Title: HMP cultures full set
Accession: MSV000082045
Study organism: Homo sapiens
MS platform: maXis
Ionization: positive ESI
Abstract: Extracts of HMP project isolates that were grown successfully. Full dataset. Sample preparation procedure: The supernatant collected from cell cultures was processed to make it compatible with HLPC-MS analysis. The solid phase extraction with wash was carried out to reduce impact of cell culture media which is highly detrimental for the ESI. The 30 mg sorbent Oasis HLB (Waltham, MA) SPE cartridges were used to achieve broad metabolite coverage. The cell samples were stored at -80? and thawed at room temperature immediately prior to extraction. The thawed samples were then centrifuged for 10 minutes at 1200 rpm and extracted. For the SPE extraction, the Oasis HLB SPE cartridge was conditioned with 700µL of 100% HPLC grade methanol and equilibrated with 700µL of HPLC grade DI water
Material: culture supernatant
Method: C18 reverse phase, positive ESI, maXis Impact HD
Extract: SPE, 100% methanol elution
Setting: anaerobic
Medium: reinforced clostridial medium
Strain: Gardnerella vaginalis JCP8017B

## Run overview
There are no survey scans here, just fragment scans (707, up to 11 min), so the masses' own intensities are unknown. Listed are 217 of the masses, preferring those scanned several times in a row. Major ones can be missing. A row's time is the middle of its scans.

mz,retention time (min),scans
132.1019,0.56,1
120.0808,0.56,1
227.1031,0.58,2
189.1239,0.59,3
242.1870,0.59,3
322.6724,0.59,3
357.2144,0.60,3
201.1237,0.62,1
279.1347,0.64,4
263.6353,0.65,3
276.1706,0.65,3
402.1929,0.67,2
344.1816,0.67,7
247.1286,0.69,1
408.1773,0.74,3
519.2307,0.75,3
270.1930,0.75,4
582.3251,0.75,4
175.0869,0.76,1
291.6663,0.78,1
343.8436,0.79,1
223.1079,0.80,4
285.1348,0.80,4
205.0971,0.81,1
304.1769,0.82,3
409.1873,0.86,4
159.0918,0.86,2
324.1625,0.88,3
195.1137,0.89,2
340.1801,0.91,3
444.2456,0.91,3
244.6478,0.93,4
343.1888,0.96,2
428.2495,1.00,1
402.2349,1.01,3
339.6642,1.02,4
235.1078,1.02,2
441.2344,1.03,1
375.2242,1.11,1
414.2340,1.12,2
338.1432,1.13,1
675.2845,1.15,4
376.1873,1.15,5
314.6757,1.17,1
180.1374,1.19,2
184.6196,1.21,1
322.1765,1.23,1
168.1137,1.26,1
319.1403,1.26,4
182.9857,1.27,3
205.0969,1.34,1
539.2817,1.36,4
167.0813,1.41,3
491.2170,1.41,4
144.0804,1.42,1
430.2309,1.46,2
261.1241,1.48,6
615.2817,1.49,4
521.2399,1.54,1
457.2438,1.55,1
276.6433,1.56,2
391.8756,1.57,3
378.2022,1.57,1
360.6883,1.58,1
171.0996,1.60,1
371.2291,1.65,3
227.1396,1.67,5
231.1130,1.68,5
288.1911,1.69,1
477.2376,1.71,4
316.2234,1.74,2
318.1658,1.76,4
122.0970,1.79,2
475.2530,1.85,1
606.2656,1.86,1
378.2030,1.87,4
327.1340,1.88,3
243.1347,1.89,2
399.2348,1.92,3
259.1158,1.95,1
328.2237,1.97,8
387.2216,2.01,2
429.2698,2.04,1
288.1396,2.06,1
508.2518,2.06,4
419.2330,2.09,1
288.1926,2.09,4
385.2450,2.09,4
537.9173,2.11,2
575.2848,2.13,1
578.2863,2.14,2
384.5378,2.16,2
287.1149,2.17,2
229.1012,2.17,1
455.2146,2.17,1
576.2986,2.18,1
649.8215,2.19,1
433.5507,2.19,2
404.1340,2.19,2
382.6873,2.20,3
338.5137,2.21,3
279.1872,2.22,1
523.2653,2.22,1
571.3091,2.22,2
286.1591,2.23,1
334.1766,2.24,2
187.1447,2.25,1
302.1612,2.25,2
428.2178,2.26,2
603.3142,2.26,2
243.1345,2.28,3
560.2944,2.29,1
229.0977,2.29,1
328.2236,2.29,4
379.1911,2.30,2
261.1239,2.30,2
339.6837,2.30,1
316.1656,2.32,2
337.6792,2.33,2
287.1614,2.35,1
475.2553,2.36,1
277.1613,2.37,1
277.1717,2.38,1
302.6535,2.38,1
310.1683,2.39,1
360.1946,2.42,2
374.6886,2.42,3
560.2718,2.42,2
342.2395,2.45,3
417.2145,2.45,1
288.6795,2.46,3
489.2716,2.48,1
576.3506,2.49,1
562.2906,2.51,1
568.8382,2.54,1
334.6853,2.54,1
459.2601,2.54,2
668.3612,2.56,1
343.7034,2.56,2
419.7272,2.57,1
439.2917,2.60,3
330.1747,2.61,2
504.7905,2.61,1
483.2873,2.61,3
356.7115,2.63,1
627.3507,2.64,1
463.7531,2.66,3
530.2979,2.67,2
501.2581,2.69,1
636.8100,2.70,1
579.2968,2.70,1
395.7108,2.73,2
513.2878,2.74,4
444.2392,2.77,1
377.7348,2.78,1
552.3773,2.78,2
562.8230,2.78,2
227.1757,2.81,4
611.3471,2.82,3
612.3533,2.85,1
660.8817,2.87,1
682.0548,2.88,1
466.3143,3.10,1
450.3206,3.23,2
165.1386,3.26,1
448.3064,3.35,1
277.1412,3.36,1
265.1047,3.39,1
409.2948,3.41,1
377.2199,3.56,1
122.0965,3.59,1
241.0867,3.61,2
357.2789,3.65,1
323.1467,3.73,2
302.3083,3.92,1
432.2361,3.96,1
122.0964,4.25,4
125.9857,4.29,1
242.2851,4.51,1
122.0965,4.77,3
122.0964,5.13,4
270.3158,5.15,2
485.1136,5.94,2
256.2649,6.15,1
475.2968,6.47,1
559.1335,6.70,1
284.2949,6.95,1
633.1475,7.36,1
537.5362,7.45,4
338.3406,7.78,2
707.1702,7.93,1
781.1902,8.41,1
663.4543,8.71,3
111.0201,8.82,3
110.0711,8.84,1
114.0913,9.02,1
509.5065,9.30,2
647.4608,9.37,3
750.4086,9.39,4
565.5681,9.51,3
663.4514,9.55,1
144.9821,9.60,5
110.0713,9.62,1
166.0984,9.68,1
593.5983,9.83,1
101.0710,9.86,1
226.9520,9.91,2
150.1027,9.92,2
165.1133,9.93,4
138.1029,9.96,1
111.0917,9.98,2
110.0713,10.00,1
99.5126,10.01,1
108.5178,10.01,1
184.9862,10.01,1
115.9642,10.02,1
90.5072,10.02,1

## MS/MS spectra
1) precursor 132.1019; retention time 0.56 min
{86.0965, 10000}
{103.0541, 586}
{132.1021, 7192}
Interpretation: Tentatively Leucine, CC(C)CC(N)C(=O)O or a related isomer (C6H13NO2, [M+H]+). Class: Carboxylic acids and derivatives.
Peaks:
- 86.0965 C5H12N+ loss of CH2O2
- 132.1021 C6H14NO2+ precursor
Possible structures for C6H13NO2 [M+H]+ (probability):
- Leucine, CC(C)CC(N)C(=O)O: 30%
- Isoleucine, CCC(C)C(N)C(=O)O: 5%
- not listed: 65%

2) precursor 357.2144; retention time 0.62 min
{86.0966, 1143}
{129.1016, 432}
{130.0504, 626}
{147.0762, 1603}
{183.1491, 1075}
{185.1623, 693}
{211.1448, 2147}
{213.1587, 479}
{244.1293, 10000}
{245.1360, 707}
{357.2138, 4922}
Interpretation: Tentatively Ile-Pro-Gln, CCC(C)C(N)C(=O)N1CCCC1C(=O)NC(CCC(N)=O)C(=O)O or a related isomer (C16H28N4O5, [M+H]+).
Peaks:
- 86.0966 C5H12N+
- 129.1016 C6H13N2O+
- 130.0504 C5H8NO3+
- 147.0762 C5H11N2O3+
- 183.1491 C10H19N2O+
- 211.1448 C11H19N2O2+
- 213.1587 C11H21N2O2+
- 244.1293 C10H18N3O4+
- 357.2138 C16H29N4O5+ precursor
Possible structures for C16H28N4O5 [M+H]+ (probability):
- Ile-Pro-Gln, CCC(C)C(N)C(=O)N1CCCC1C(=O)NC(CCC(N)=O)C(=O)O: 26%
- Leu-Pro-Gln, CC(C)CC(N)C(=O)N1CCCC1C(=O)NC(CCC(N)=O)C(=O)O: 15%
- not listed: 59%

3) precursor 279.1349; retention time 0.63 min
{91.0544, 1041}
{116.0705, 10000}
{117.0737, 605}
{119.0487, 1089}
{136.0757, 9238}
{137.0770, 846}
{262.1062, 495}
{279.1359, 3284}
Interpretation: [M+H]+ of tyrosyl-proline (C14H18N2O4); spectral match. NC(Cc1ccc(O)cc1)C(=O)N1CCCC1C(=O)O A positional isomer or stereoisomer could give the same spectrum. (Organic acids and derivatives / Carboxylic acids and derivatives).
Peaks:
- 91.0544 C7H7+ benzyl/tropylium
- 116.0705 C5H10NO2+ (piece *N1CCCC1C(=O)O)
- 119.0487 C8H7O+
- 136.0757 C8H10NO+ tyrosine immonium
- 262.1062 C14H16NO4+ loss of NH3
- 279.1359 C14H19N2O4+ precursor

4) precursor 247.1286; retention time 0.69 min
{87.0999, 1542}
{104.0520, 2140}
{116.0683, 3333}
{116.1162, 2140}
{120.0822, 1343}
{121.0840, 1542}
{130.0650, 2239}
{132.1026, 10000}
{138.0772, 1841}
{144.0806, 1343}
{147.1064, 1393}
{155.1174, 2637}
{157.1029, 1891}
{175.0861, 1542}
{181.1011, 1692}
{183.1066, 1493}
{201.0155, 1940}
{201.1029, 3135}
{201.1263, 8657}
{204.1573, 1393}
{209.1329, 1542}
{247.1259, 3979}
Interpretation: Tentatively aspartylleucine, CC(C)CC(NC(=O)C(N)CC(=O)O)C(=O)O or a related isomer (C10H18N2O5, [M+H]+).

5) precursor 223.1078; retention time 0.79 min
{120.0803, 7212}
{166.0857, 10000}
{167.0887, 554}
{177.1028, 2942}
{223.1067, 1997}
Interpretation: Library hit: Glycyl-L-phenylalanine; C11H14N2O3; [M+H]+; NCC(=O)NC(Cc1ccccc1)C(=O)O. Class: Organic acids and derivatives / Carboxylic acids and derivatives.
Peaks:
- 120.0803 C8H10N+ phenylalanine immonium
- 166.0857 C9H12NO2+ (piece *NC(Cc1ccccc1)C(=O)O)
- 177.1028 C10H13N2O+ loss of CH2O2
- 223.1067 C11H15N2O3+ precursor

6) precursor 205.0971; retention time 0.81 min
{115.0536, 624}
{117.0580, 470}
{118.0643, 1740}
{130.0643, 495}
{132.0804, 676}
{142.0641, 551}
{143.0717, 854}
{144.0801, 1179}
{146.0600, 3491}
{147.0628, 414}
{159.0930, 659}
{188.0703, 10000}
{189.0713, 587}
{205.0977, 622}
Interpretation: [M+H]+, C11H12N2O2, c1[nH]c2ccccc2c1CC(N)C(=O)O, Tryptophan [level 2] Alternative with the same formula: O=C(O)CNCc1c[nH]c2ccccc12. (Organoheterocyclic compounds / Indoles and derivatives).
Peaks:
- 115.0536 C9H7+ loss of C2H6N2O2
- 118.0643 C8H8N+ loss of C3H5NO2
- 130.0643 C9H8N+ loss of C2H5NO2
- 132.0804 C9H10N+ loss of C2H3NO2
- 142.0641 C10H8N+ loss of CH5NO2
- 144.0801 C10H10N+ loss of CH3NO2
- 146.0600 C9H8NO+ loss of C2H5NO
- 188.0703 C11H10NO2+ loss of NH3
- 205.0977 C11H13N2O2+ precursor

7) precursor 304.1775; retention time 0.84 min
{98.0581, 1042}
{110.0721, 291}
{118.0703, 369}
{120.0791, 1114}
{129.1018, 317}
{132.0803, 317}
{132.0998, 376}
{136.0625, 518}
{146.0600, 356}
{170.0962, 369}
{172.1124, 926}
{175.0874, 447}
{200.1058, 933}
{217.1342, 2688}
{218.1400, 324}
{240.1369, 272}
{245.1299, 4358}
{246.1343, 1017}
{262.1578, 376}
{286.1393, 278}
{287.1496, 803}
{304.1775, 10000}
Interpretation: [M+H]+ of C15H21N5O2; probably N=C(N)NCCCC1NC(=O)C(Cc2ccccc2)NC1=O or a near isomer. Class: Carboxylic acids and derivatives.
Peaks:
- 110.0721 C5H8N3+
- 129.1018 C6H13N2O+
- 132.0803 C9H10N+
- 136.0625 C5H6N5+
- 146.0600 C9H8NO+
- 170.0962 C12H12N+
- 172.1124 C12H14N+
- 175.0874 C10H11N2O+
- 217.1342 C13H17N2O+ loss of C2H5N3O
- 245.1299 C14H17N2O2+ loss of CH5N3
- 287.1496 C15H19N4O2+ loss of NH3
- 304.1775 C15H22N5O2+ precursor

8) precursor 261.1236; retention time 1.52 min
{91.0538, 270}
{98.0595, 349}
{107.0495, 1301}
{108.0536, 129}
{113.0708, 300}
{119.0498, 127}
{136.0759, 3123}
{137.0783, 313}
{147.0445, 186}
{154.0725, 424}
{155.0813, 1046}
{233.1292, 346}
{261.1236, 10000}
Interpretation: Level 3: C14H16N2O3 | [M+H]+ | cyclo(tyrosyl-prolyl) or isomer | O=C1C(Cc2ccc(O)cc2)N=C(O)C2CCCN12. Compound class: Organic acids and derivatives / Carboxylic acids and derivatives.
Peaks:
- 91.0538 C7H7+
- 98.0595 C5H8NO+
- 107.0495 C7H7O+
- 113.0708 C5H9N2O+
- 119.0498 C8H7O+
- 136.0759 C8H10NO+
- 147.0445 C9H7O2+
- 154.0725 C7H10N2O2+•
- 155.0813 C7H11N2O2+
- 233.1292 C13H17N2O2+ loss of CO
- 261.1236 C14H17N2O3+ precursor

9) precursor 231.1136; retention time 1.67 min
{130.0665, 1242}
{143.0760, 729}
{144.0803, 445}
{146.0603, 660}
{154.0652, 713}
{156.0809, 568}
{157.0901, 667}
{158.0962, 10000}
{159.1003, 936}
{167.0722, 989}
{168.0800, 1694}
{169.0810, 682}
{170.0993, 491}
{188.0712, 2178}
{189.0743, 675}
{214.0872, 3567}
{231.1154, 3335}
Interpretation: Tentative: Tetrahydroharman-3-carboxylic acid (C13H14N2O2, [M+H]+), CC1NC(C(=O)O)Cc2c1[nH]c1ccccc21, or a close isomer. Class: Harmala alkaloids.
Peaks:
- 144.0803 C10H10N+ loss of C3H5NO2
- 146.0603 C9H8NO+ loss of C4H7NO
- 154.0652 C11H8N+ loss of C2H7NO2
- 156.0809 C11H10N+ loss of C2H5NO2
- 158.0962 C11H12N+ loss of C2H3NO2
- 168.0800 C12H10N+ loss of CH5NO2
- 188.0712 C11H10NO2+ loss of C2H5N
- 214.0872 C13H12NO2+ loss of NH3
- 231.1154 C13H15N2O2+ precursor

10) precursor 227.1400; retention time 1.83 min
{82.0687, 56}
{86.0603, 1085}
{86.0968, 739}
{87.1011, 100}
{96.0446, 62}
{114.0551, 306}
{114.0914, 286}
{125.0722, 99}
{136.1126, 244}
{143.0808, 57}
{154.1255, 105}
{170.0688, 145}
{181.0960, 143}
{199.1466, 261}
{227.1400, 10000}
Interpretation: [M+H]+ of C11H18N2O3. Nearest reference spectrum cyclo(L-Leu-L-4-Hyp), CC(C)CC1NC(=O)C2CC(O)CN2C1=O; the fit is partial, so an isomer is as likely. Class: Organic acids and derivatives / Carboxylic acids and derivatives.
Peaks:
- 86.0603 C4H8NO+
- 86.0968 C5H12N+
- 114.0551 C5H8NO2+
- 114.0914 C6H12NO+
- 136.1126 C9H14N+ loss of C2H5NO3
- 143.0808 C6H11N2O2+ loss of C5H8O
- 170.0688 C7H10N2O3+•
- 227.1400 C11H19N2O3+ precursor

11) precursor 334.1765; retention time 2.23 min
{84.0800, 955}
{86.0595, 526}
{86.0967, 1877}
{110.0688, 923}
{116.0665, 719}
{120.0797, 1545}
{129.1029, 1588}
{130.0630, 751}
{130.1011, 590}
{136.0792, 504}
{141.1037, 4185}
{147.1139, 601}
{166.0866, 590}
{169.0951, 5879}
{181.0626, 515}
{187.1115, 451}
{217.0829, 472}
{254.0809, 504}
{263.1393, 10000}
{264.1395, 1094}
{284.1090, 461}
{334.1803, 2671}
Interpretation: [M+H]+ of C17H23N3O4; probably Ala-Pro-Phe, CC(N)C(=O)N1CCCC1C(=O)NC(Cc1ccccc1)C(=O)O or a near isomer. Class: Polypeptides.
Peaks:
- 84.0800 C5H10N+
- 86.0595 C4H8NO+
- 86.0967 C5H12N+
- 120.0797 C8H10N+
- 129.1029 C6H13N2O+
- 147.1139 C6H15N2O2+
- 166.0866 C9H12NO2+
- 187.1115 C13H15O+
- 263.1393 C14H19N2O3+ loss of C3H5NO

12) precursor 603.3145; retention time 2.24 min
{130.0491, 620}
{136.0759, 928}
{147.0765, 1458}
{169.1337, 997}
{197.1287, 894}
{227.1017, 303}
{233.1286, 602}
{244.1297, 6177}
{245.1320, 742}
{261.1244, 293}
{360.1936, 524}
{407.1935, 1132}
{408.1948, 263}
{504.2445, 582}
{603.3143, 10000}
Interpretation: [M+H]+ of C29H42N6O8; probably CC(C)C(N)C(=O)N1CCCC1C(=O)NC(Cc1ccc(O)cc1)C(=O)N1CCCC1C(=O)NC(CCC(N)=O)C(=O)O or a near isomer. Class: Polypeptides.
Peaks:
- 130.0491 C5H8NO3+
- 136.0759 C8H10NO+
- 147.0765 C5H11N2O3+
- 169.1337 C9H17N2O+
- 197.1287 C10H17N2O2+
- 227.1017 C10H15N2O4+
- 233.1286 C13H17N2O2+
- 244.1297 C10H18N3O4+
- 261.1244 C14H17N2O3+
- 504.2445 C24H34N5O7+ loss of C5H9NO
- 603.3143 C29H43N6O8+ precursor

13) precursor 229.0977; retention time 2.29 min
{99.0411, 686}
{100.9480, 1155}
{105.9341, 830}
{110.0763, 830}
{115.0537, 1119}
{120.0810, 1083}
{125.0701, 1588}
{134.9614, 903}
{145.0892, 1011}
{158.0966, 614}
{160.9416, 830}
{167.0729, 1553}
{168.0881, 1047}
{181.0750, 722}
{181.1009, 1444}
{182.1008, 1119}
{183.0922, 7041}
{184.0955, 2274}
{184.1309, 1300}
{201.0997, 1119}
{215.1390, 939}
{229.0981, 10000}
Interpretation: [M+H]+ of C13H12N2O2; best candidate, uncertain: CC1=NC(C(=O)O)Cc2c1[nH]c1ccccc21. This scan alone may not settle the call.
Peaks:
- 115.0537 C9H7+
- 120.0810 C8H10N+
- 125.0701 C6H9N2O+
- 145.0892 C10H11N+•
- 158.0966 C11H12N+ loss of C2HNO2
- 167.0729 C12H9N+•
- 181.0750 C12H9N2+ loss of CH4O2
- 183.0922 C12H11N2+ loss of CH2O2
- 229.0981 C13H13N2O2+ precursor
Possible structures for C13H12N2O2 [M+H]+ (probability):
- CC1=NC(C(=O)O)Cc2c1[nH]c1ccccc21: 56%
- not listed: 44%

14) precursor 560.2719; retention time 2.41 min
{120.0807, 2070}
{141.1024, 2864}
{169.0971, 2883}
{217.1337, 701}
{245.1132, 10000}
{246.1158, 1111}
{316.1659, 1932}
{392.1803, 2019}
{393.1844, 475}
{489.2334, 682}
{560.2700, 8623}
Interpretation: [M+H]+ of C27H37N5O8; probably CC(N)C(=O)N1CCCC1C(=O)NC(Cc1ccccc1)C(=O)N1CCCC1C(=O)NC(CCC(=O)O)C(=O)O or a near isomer. Class: Polypeptides.
Peaks:
- 120.0807 C8H10N+
- 141.1024 C7H13N2O+
- 169.0971 C8H13N2O2+
- 217.1337 C13H17N2O+
- 245.1132 C10H17N2O5+
- 316.1659 C17H22N3O3+
- 489.2334 C24H33N4O7+ loss of C3H5NO
- 560.2700 C27H38N5O8+ precursor

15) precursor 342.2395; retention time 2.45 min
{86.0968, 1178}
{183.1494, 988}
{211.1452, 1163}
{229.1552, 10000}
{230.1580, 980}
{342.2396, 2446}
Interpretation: diprotin A, C17H31N3O4, [M+H]+, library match (level 2). SMILES CCC(C)C(N)C(=O)N1CCCC1C(=O)NC(C(=O)O)C(C)CC No standard was run, so an isomer is possible. Class: Organic acids and derivatives / Carboxylic acids and derivatives.
Peaks:
- 86.0968 C5H12N+
- 183.1494 C10H19N2O+
- 211.1452 C11H19N2O2+
- 229.1552 C11H21N2O3+
- 342.2396 C17H32N3O4+ precursor

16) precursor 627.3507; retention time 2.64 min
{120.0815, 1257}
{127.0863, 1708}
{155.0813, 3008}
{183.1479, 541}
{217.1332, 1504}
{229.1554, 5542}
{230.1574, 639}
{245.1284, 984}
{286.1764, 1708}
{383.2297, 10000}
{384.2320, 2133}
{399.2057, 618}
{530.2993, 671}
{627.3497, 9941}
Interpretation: [M+H]+ of C32H46N6O7; probably Isoleucine, L-prolyl-phenylalanyl-prolylglycyl-prolyl-, CCC(C)C(NC(=O)C1CCCN1C(=O)CNC(=O)C1CCCN1C(=O)C(Cc1ccccc1)NC(=O)C1CCCN1)C(=O)O or a near isomer. Class: Polypeptides.
Peaks:
- 120.0815 C8H10N+
- 127.0863 C6H11N2O+
- 155.0813 C7H11N2O2+
- 217.1332 C13H17N2O+
- 229.1554 C11H21N2O3+
- 245.1284 C14H17N2O2+
- 286.1764 C13H24N3O4+
- 530.2993 C27H40N5O6+ loss of C5H7NO
- 627.3497 C32H47N6O7+ precursor

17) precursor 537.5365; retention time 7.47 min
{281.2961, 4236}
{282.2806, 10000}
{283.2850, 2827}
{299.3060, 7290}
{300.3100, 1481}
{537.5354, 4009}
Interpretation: Tentatively N-[2-(hexadecanoylamino)ethyl]hexadecanamide, CCCCCCCCCCCCCCCC(=O)NCCNC(=O)CCCCCCCCCCCCCCC or a related isomer (C34H68N2O2, [M+H]+). Class: Fatty Acyls.
Peaks:
- 281.2961 C18H37N2+
- 282.2806 C18H36NO+
- 299.3060 C18H39N2O+
- 537.5354 C34H69N2O2+ precursor

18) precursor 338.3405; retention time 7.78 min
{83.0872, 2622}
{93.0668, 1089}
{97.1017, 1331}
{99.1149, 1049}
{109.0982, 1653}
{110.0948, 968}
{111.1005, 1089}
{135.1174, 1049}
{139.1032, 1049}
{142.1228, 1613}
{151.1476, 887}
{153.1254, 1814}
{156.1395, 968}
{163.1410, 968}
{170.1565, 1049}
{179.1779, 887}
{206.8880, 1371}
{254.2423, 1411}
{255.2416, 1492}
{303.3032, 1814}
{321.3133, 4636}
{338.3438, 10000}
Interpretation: Tentatively the lipid FA 22:1 amide (C22H43NO, [M+H]+).

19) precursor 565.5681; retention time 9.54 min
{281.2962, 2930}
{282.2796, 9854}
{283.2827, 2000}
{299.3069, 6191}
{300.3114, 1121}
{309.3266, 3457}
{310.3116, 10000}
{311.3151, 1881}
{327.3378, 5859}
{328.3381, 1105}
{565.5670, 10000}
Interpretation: [M+H]+ of C36H72N2O2; probably N-[2-(hexadecanoylamino)ethyl]octadecanamide, CCCCCCCCCCCCCCCCCC(=O)NCCNC(=O)CCCCCCCCCCCCCCC or a near isomer. Class: Fatty Acyls.
Peaks:
- 281.2962 C18H37N2+
- 282.2796 C18H36NO+
- 299.3069 C18H39N2O+
- 309.3266 C20H41N2+
- 310.3116 C20H40NO+
- 327.3378 C20H43N2O+
- 565.5670 C36H73N2O2+ precursor

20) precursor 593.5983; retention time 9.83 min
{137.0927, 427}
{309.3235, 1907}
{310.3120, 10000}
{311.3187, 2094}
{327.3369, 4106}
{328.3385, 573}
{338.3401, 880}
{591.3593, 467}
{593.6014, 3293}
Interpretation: [M+H]+ of C38H76N2O2; probably CCCCCCCCCCCCCCCCCC(=O)NCCNC(=O)CCCCCCCCCCCCCCCCC or a near isomer. Class: Fatty Acyls.
Peaks:
- 310.3120 C20H40NO+
- 327.3369 C20H43N2O+
- 338.3401 C22H44NO+
- 593.6014 C38H77N2O2+ precursor

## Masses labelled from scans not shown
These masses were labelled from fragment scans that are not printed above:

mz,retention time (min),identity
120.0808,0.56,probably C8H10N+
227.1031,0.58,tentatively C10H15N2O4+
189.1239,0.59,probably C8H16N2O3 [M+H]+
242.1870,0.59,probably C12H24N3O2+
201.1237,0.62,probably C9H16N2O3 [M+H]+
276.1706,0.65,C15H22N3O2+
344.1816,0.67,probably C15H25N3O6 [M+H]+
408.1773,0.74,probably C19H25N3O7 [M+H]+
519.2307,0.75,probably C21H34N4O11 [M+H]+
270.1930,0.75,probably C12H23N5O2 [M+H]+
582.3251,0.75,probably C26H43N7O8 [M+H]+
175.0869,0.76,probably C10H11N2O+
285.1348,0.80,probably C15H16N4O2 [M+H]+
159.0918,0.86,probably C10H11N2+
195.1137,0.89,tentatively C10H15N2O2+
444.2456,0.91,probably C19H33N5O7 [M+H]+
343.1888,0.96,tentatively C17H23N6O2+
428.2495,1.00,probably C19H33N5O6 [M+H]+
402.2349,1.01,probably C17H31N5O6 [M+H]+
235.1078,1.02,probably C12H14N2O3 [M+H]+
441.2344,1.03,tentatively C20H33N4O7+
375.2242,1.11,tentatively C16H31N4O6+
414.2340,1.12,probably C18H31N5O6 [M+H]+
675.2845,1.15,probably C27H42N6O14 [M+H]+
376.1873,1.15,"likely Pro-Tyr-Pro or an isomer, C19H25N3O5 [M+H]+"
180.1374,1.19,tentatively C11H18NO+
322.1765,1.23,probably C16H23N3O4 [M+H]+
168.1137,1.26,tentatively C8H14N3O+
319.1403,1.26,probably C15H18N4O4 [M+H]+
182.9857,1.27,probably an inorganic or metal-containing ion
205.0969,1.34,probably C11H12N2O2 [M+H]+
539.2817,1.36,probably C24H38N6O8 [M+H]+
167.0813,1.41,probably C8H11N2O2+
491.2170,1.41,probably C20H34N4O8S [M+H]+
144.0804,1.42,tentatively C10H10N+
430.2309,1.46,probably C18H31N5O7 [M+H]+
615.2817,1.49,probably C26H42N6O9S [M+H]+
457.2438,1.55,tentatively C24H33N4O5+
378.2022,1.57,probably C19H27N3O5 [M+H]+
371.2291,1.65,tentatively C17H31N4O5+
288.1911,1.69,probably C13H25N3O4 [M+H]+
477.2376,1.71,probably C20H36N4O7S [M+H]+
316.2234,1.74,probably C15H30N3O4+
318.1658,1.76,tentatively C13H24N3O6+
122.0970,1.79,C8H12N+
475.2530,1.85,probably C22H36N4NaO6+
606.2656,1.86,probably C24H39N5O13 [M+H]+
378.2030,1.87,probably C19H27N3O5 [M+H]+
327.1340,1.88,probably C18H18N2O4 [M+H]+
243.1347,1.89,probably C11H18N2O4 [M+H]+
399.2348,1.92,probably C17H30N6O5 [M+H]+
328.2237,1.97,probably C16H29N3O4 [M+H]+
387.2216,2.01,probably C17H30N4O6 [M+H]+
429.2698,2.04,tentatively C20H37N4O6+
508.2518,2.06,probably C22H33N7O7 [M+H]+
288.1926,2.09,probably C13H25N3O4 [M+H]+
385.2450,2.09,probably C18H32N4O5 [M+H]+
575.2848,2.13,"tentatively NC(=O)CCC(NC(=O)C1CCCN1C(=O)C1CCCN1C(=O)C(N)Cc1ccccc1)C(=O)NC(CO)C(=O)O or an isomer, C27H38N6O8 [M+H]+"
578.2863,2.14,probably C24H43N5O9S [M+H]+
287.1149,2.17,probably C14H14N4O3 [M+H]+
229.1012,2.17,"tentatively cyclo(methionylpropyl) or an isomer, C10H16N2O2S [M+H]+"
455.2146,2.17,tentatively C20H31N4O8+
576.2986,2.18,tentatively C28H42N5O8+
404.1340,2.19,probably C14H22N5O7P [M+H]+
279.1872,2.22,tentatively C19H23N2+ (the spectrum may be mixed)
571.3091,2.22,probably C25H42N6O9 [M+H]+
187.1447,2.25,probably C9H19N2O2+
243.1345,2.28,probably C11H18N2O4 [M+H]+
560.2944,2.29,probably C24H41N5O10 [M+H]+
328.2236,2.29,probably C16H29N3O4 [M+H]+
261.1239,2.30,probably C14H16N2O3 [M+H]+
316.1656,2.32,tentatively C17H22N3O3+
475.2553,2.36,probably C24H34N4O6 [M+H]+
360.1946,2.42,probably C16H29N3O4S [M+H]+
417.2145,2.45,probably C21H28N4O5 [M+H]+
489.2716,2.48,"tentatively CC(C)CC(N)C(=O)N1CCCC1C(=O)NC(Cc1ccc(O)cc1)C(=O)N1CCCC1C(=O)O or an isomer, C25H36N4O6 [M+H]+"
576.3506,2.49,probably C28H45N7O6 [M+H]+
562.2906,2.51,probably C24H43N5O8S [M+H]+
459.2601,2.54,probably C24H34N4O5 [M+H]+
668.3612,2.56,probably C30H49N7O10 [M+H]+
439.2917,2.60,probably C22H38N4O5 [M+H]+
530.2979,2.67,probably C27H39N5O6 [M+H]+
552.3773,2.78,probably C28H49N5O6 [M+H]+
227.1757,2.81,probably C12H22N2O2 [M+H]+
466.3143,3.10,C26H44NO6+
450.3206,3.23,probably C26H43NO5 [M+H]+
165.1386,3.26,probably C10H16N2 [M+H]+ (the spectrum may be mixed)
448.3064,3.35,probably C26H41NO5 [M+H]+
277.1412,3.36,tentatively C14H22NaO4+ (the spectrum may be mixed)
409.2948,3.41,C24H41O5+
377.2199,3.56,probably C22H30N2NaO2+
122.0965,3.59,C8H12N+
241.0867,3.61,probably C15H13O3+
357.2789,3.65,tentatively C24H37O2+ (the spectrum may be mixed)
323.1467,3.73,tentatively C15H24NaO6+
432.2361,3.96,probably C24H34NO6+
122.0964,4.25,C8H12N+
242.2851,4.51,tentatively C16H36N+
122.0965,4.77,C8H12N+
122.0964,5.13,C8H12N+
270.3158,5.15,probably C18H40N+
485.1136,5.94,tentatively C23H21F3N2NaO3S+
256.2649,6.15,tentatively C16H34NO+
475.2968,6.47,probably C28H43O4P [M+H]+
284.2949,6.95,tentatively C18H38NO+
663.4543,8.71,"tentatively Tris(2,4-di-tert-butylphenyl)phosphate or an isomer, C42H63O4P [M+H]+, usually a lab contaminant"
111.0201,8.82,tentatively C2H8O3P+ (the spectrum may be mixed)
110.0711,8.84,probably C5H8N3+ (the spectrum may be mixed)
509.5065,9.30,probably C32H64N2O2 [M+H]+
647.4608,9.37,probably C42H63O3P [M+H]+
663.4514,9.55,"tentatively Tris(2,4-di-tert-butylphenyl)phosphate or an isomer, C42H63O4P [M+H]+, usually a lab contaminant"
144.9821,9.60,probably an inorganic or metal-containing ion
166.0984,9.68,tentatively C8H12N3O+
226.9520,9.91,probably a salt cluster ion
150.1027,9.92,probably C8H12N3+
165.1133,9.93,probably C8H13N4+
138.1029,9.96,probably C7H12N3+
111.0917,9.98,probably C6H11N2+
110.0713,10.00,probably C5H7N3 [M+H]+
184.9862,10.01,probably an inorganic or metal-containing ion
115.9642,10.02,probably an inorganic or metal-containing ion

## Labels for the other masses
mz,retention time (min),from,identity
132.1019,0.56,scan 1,"tentatively Leucine or an isomer, C6H13NO2 [M+H]+"
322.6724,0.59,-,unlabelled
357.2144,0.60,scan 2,"tentatively Ile-Pro-Gln or an isomer, C16H28N4O5 [M+H]+"
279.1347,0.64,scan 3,"putatively tyrosyl-proline, C14H18N2O4 [M+H]+"
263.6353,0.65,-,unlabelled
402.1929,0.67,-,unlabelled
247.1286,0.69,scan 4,"tentatively aspartylleucine or an isomer, C10H18N2O5 [M+H]+"
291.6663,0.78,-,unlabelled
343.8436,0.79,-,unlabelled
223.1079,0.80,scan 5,"putatively Glycyl-L-phenylalanine, C11H14N2O3 [M+H]+"
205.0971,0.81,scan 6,"putatively Tryptophan or an isomer, C11H12N2O2 [M+H]+"
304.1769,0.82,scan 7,"likely N=C(N)NCCCC1NC(=O)C(Cc2ccccc2)NC1=O or an isomer, C15H21N5O2 [M+H]+"
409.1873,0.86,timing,probably [2M+H]+ of the molecule that gives 205.0971 (putatively Tryptophan or an isomer)
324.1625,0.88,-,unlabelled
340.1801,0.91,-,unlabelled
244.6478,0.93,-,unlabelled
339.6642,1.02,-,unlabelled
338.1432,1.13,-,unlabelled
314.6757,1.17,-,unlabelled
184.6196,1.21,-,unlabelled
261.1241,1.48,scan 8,"tentatively cyclo(tyrosyl-prolyl) or an isomer, C14H16N2O3 [M+H]+"
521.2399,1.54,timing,probably [2M+H]+ of the molecule that gives 261.1241 (tentatively cyclo(tyrosyl-prolyl) or an isomer)
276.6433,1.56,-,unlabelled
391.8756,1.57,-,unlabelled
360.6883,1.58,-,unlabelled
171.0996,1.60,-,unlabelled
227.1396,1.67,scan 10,"tentatively cyclo(L-Leu-L-4-Hyp) or an isomer, C11H18N2O3 [M+H]+"
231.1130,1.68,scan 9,"tentatively Tetrahydroharman-3-carboxylic acid or an isomer, C13H14N2O2 [M+H]+"
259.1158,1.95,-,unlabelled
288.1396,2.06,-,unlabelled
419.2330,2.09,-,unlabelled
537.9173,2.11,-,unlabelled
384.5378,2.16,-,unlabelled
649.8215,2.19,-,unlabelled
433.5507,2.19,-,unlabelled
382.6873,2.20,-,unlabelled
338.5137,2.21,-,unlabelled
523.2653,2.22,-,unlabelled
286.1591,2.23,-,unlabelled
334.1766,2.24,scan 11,"likely Ala-Pro-Phe or an isomer, C17H23N3O4 [M+H]+"
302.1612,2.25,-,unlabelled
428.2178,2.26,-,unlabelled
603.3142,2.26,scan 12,"likely CC(C)C(N)C(=O)N1CCCC1C(=O)NC(Cc1ccc(O)cc1)C(=O)N1CCCC1C(=O)NC(CCC(N)=O)C(=O)O or an isomer, C29H42N6O8 [M+H]+"
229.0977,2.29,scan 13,"tentatively CC1=NC(C(=O)O)Cc2c1[nH]c1ccccc21, C13H12N2O2 [M+H]+"
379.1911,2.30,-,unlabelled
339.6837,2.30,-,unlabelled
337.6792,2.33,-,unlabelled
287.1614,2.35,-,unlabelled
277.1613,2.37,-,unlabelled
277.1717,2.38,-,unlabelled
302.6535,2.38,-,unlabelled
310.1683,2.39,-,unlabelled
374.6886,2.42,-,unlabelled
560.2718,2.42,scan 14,"likely CC(N)C(=O)N1CCCC1C(=O)NC(Cc1ccccc1)C(=O)N1CCCC1C(=O)NC(CCC(=O)O)C(=O)O or an isomer, C27H37N5O8 [M+H]+"
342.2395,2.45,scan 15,"putatively diprotin A or an isomer, C17H31N3O4 [M+H]+"
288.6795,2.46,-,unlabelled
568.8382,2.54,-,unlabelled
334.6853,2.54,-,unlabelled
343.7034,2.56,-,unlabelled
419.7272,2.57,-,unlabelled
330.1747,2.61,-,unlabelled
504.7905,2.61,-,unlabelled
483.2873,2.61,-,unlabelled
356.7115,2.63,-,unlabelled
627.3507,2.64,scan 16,"likely Isoleucine, L-prolyl-phenylalanyl-prolylglycyl-prolyl- or an isomer, C32H46N6O7 [M+H]+"
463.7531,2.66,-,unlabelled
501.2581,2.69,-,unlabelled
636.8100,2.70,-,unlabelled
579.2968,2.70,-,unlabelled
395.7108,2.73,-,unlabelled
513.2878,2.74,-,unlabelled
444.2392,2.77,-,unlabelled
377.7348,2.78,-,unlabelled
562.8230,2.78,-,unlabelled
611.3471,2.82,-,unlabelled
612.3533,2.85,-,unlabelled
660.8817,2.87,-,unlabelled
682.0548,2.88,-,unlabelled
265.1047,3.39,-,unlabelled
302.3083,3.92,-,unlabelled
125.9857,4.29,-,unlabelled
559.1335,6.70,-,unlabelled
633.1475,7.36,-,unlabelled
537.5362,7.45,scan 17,"tentatively N-[2-(hexadecanoylamino)ethyl]hexadecanamide or an isomer, C34H68N2O2 [M+H]+, usually a lab contaminant"
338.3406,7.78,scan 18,"tentatively FA 22:1 amide, C22H43NO [M+H]+, usually a lab contaminant"
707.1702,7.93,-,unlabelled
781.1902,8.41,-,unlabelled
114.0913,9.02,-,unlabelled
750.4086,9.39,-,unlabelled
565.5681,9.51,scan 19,"likely N-[2-(hexadecanoylamino)ethyl]octadecanamide or an isomer, C36H72N2O2 [M+H]+, usually a lab contaminant"
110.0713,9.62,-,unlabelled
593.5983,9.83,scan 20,"likely CCCCCCCCCCCCCCCCCC(=O)NCCNC(=O)CCCCCCCCCCCCCCCCC or an isomer, C38H76N2O2 [M+H]+, usually a lab contaminant"
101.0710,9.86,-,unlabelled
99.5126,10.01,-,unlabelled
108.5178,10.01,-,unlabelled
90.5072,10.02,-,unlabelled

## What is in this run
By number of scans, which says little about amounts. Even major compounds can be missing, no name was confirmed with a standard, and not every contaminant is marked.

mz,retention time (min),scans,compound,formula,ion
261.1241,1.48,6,tentatively cyclo(tyrosyl-prolyl) or an isomer,C14H16N2O3,[M+H]+
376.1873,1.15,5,likely Pro-Tyr-Pro or an isomer,C19H25N3O5,[M+H]+
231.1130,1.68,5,tentatively Tetrahydroharman-3-carboxylic acid or an isomer,C13H14N2O2,[M+H]+
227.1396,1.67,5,tentatively cyclo(L-Leu-L-4-Hyp) or an isomer,C11H18N2O3,[M+H]+
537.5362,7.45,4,"tentatively N-[2-(hexadecanoylamino)ethyl]hexadecanamide or an isomer, usually a lab contaminant",C34H68N2O2,[M+H]+
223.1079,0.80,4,putatively Glycyl-L-phenylalanine,C11H14N2O3,[M+H]+
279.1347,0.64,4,putatively tyrosyl-proline,C14H18N2O4,[M+H]+
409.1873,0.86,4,putatively Tryptophan or an isomer,C11H12N2O2,probably [2M+H]+
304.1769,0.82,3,likely N=C(N)NCCCC1NC(=O)C(Cc2ccccc2)NC1=O or an isomer,C15H21N5O2,[M+H]+
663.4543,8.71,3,"tentatively Tris(2,4-di-tert-butylphenyl)phosphate or an isomer, usually a lab contaminant",C42H63O4P,[M+H]+
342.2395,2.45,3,putatively diprotin A or an isomer,C17H31N3O4,[M+H]+
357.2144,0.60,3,tentatively Ile-Pro-Gln or an isomer,C16H28N4O5,[M+H]+
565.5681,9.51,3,"likely N-[2-(hexadecanoylamino)ethyl]octadecanamide or an isomer, usually a lab contaminant",C36H72N2O2,[M+H]+
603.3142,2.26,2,likely CC(C)C(N)C(=O)N1CCCC1C(=O)NC(Cc1ccc(O)cc1)C(=O)N1CCCC1C(=O)NC(CCC(N)=O)C(=O)O or an isomer,C29H42N6O8,[M+H]+
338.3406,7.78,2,"tentatively FA 22:1 amide, usually a lab contaminant",C22H43NO,[M+H]+
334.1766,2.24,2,likely Ala-Pro-Phe or an isomer,C17H23N3O4,[M+H]+
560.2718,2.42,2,likely CC(N)C(=O)N1CCCC1C(=O)NC(Cc1ccccc1)C(=O)N1CCCC1C(=O)NC(CCC(=O)O)C(=O)O or an isomer,C27H37N5O8,[M+H]+
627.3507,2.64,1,"likely Isoleucine, L-prolyl-phenylalanyl-prolylglycyl-prolyl- or an isomer",C32H46N6O7,[M+H]+
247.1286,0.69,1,tentatively aspartylleucine or an isomer,C10H18N2O5,[M+H]+
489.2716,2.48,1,tentatively CC(C)CC(N)C(=O)N1CCCC1C(=O)NC(Cc1ccc(O)cc1)C(=O)N1CCCC1C(=O)O or an isomer,C25H36N4O6,[M+H]+
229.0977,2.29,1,tentatively CC1=NC(C(=O)O)Cc2c1[nH]c1ccccc21,C13H12N2O2,[M+H]+
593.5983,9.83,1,"likely CCCCCCCCCCCCCCCCCC(=O)NCCNC(=O)CCCCCCCCCCCCCCCCC or an isomer, usually a lab contaminant",C38H76N2O2,[M+H]+
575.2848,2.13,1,tentatively NC(=O)CCC(NC(=O)C1CCCN1C(=O)C1CCCN1C(=O)C(N)Cc1ccccc1)C(=O)NC(CO)C(=O)O or an isomer,C27H38N6O8,[M+H]+
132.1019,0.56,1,tentatively Leucine or an isomer,C6H13NO2,[M+H]+
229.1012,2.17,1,tentatively cyclo(methionylpropyl) or an isomer,C10H16N2O2S,[M+H]+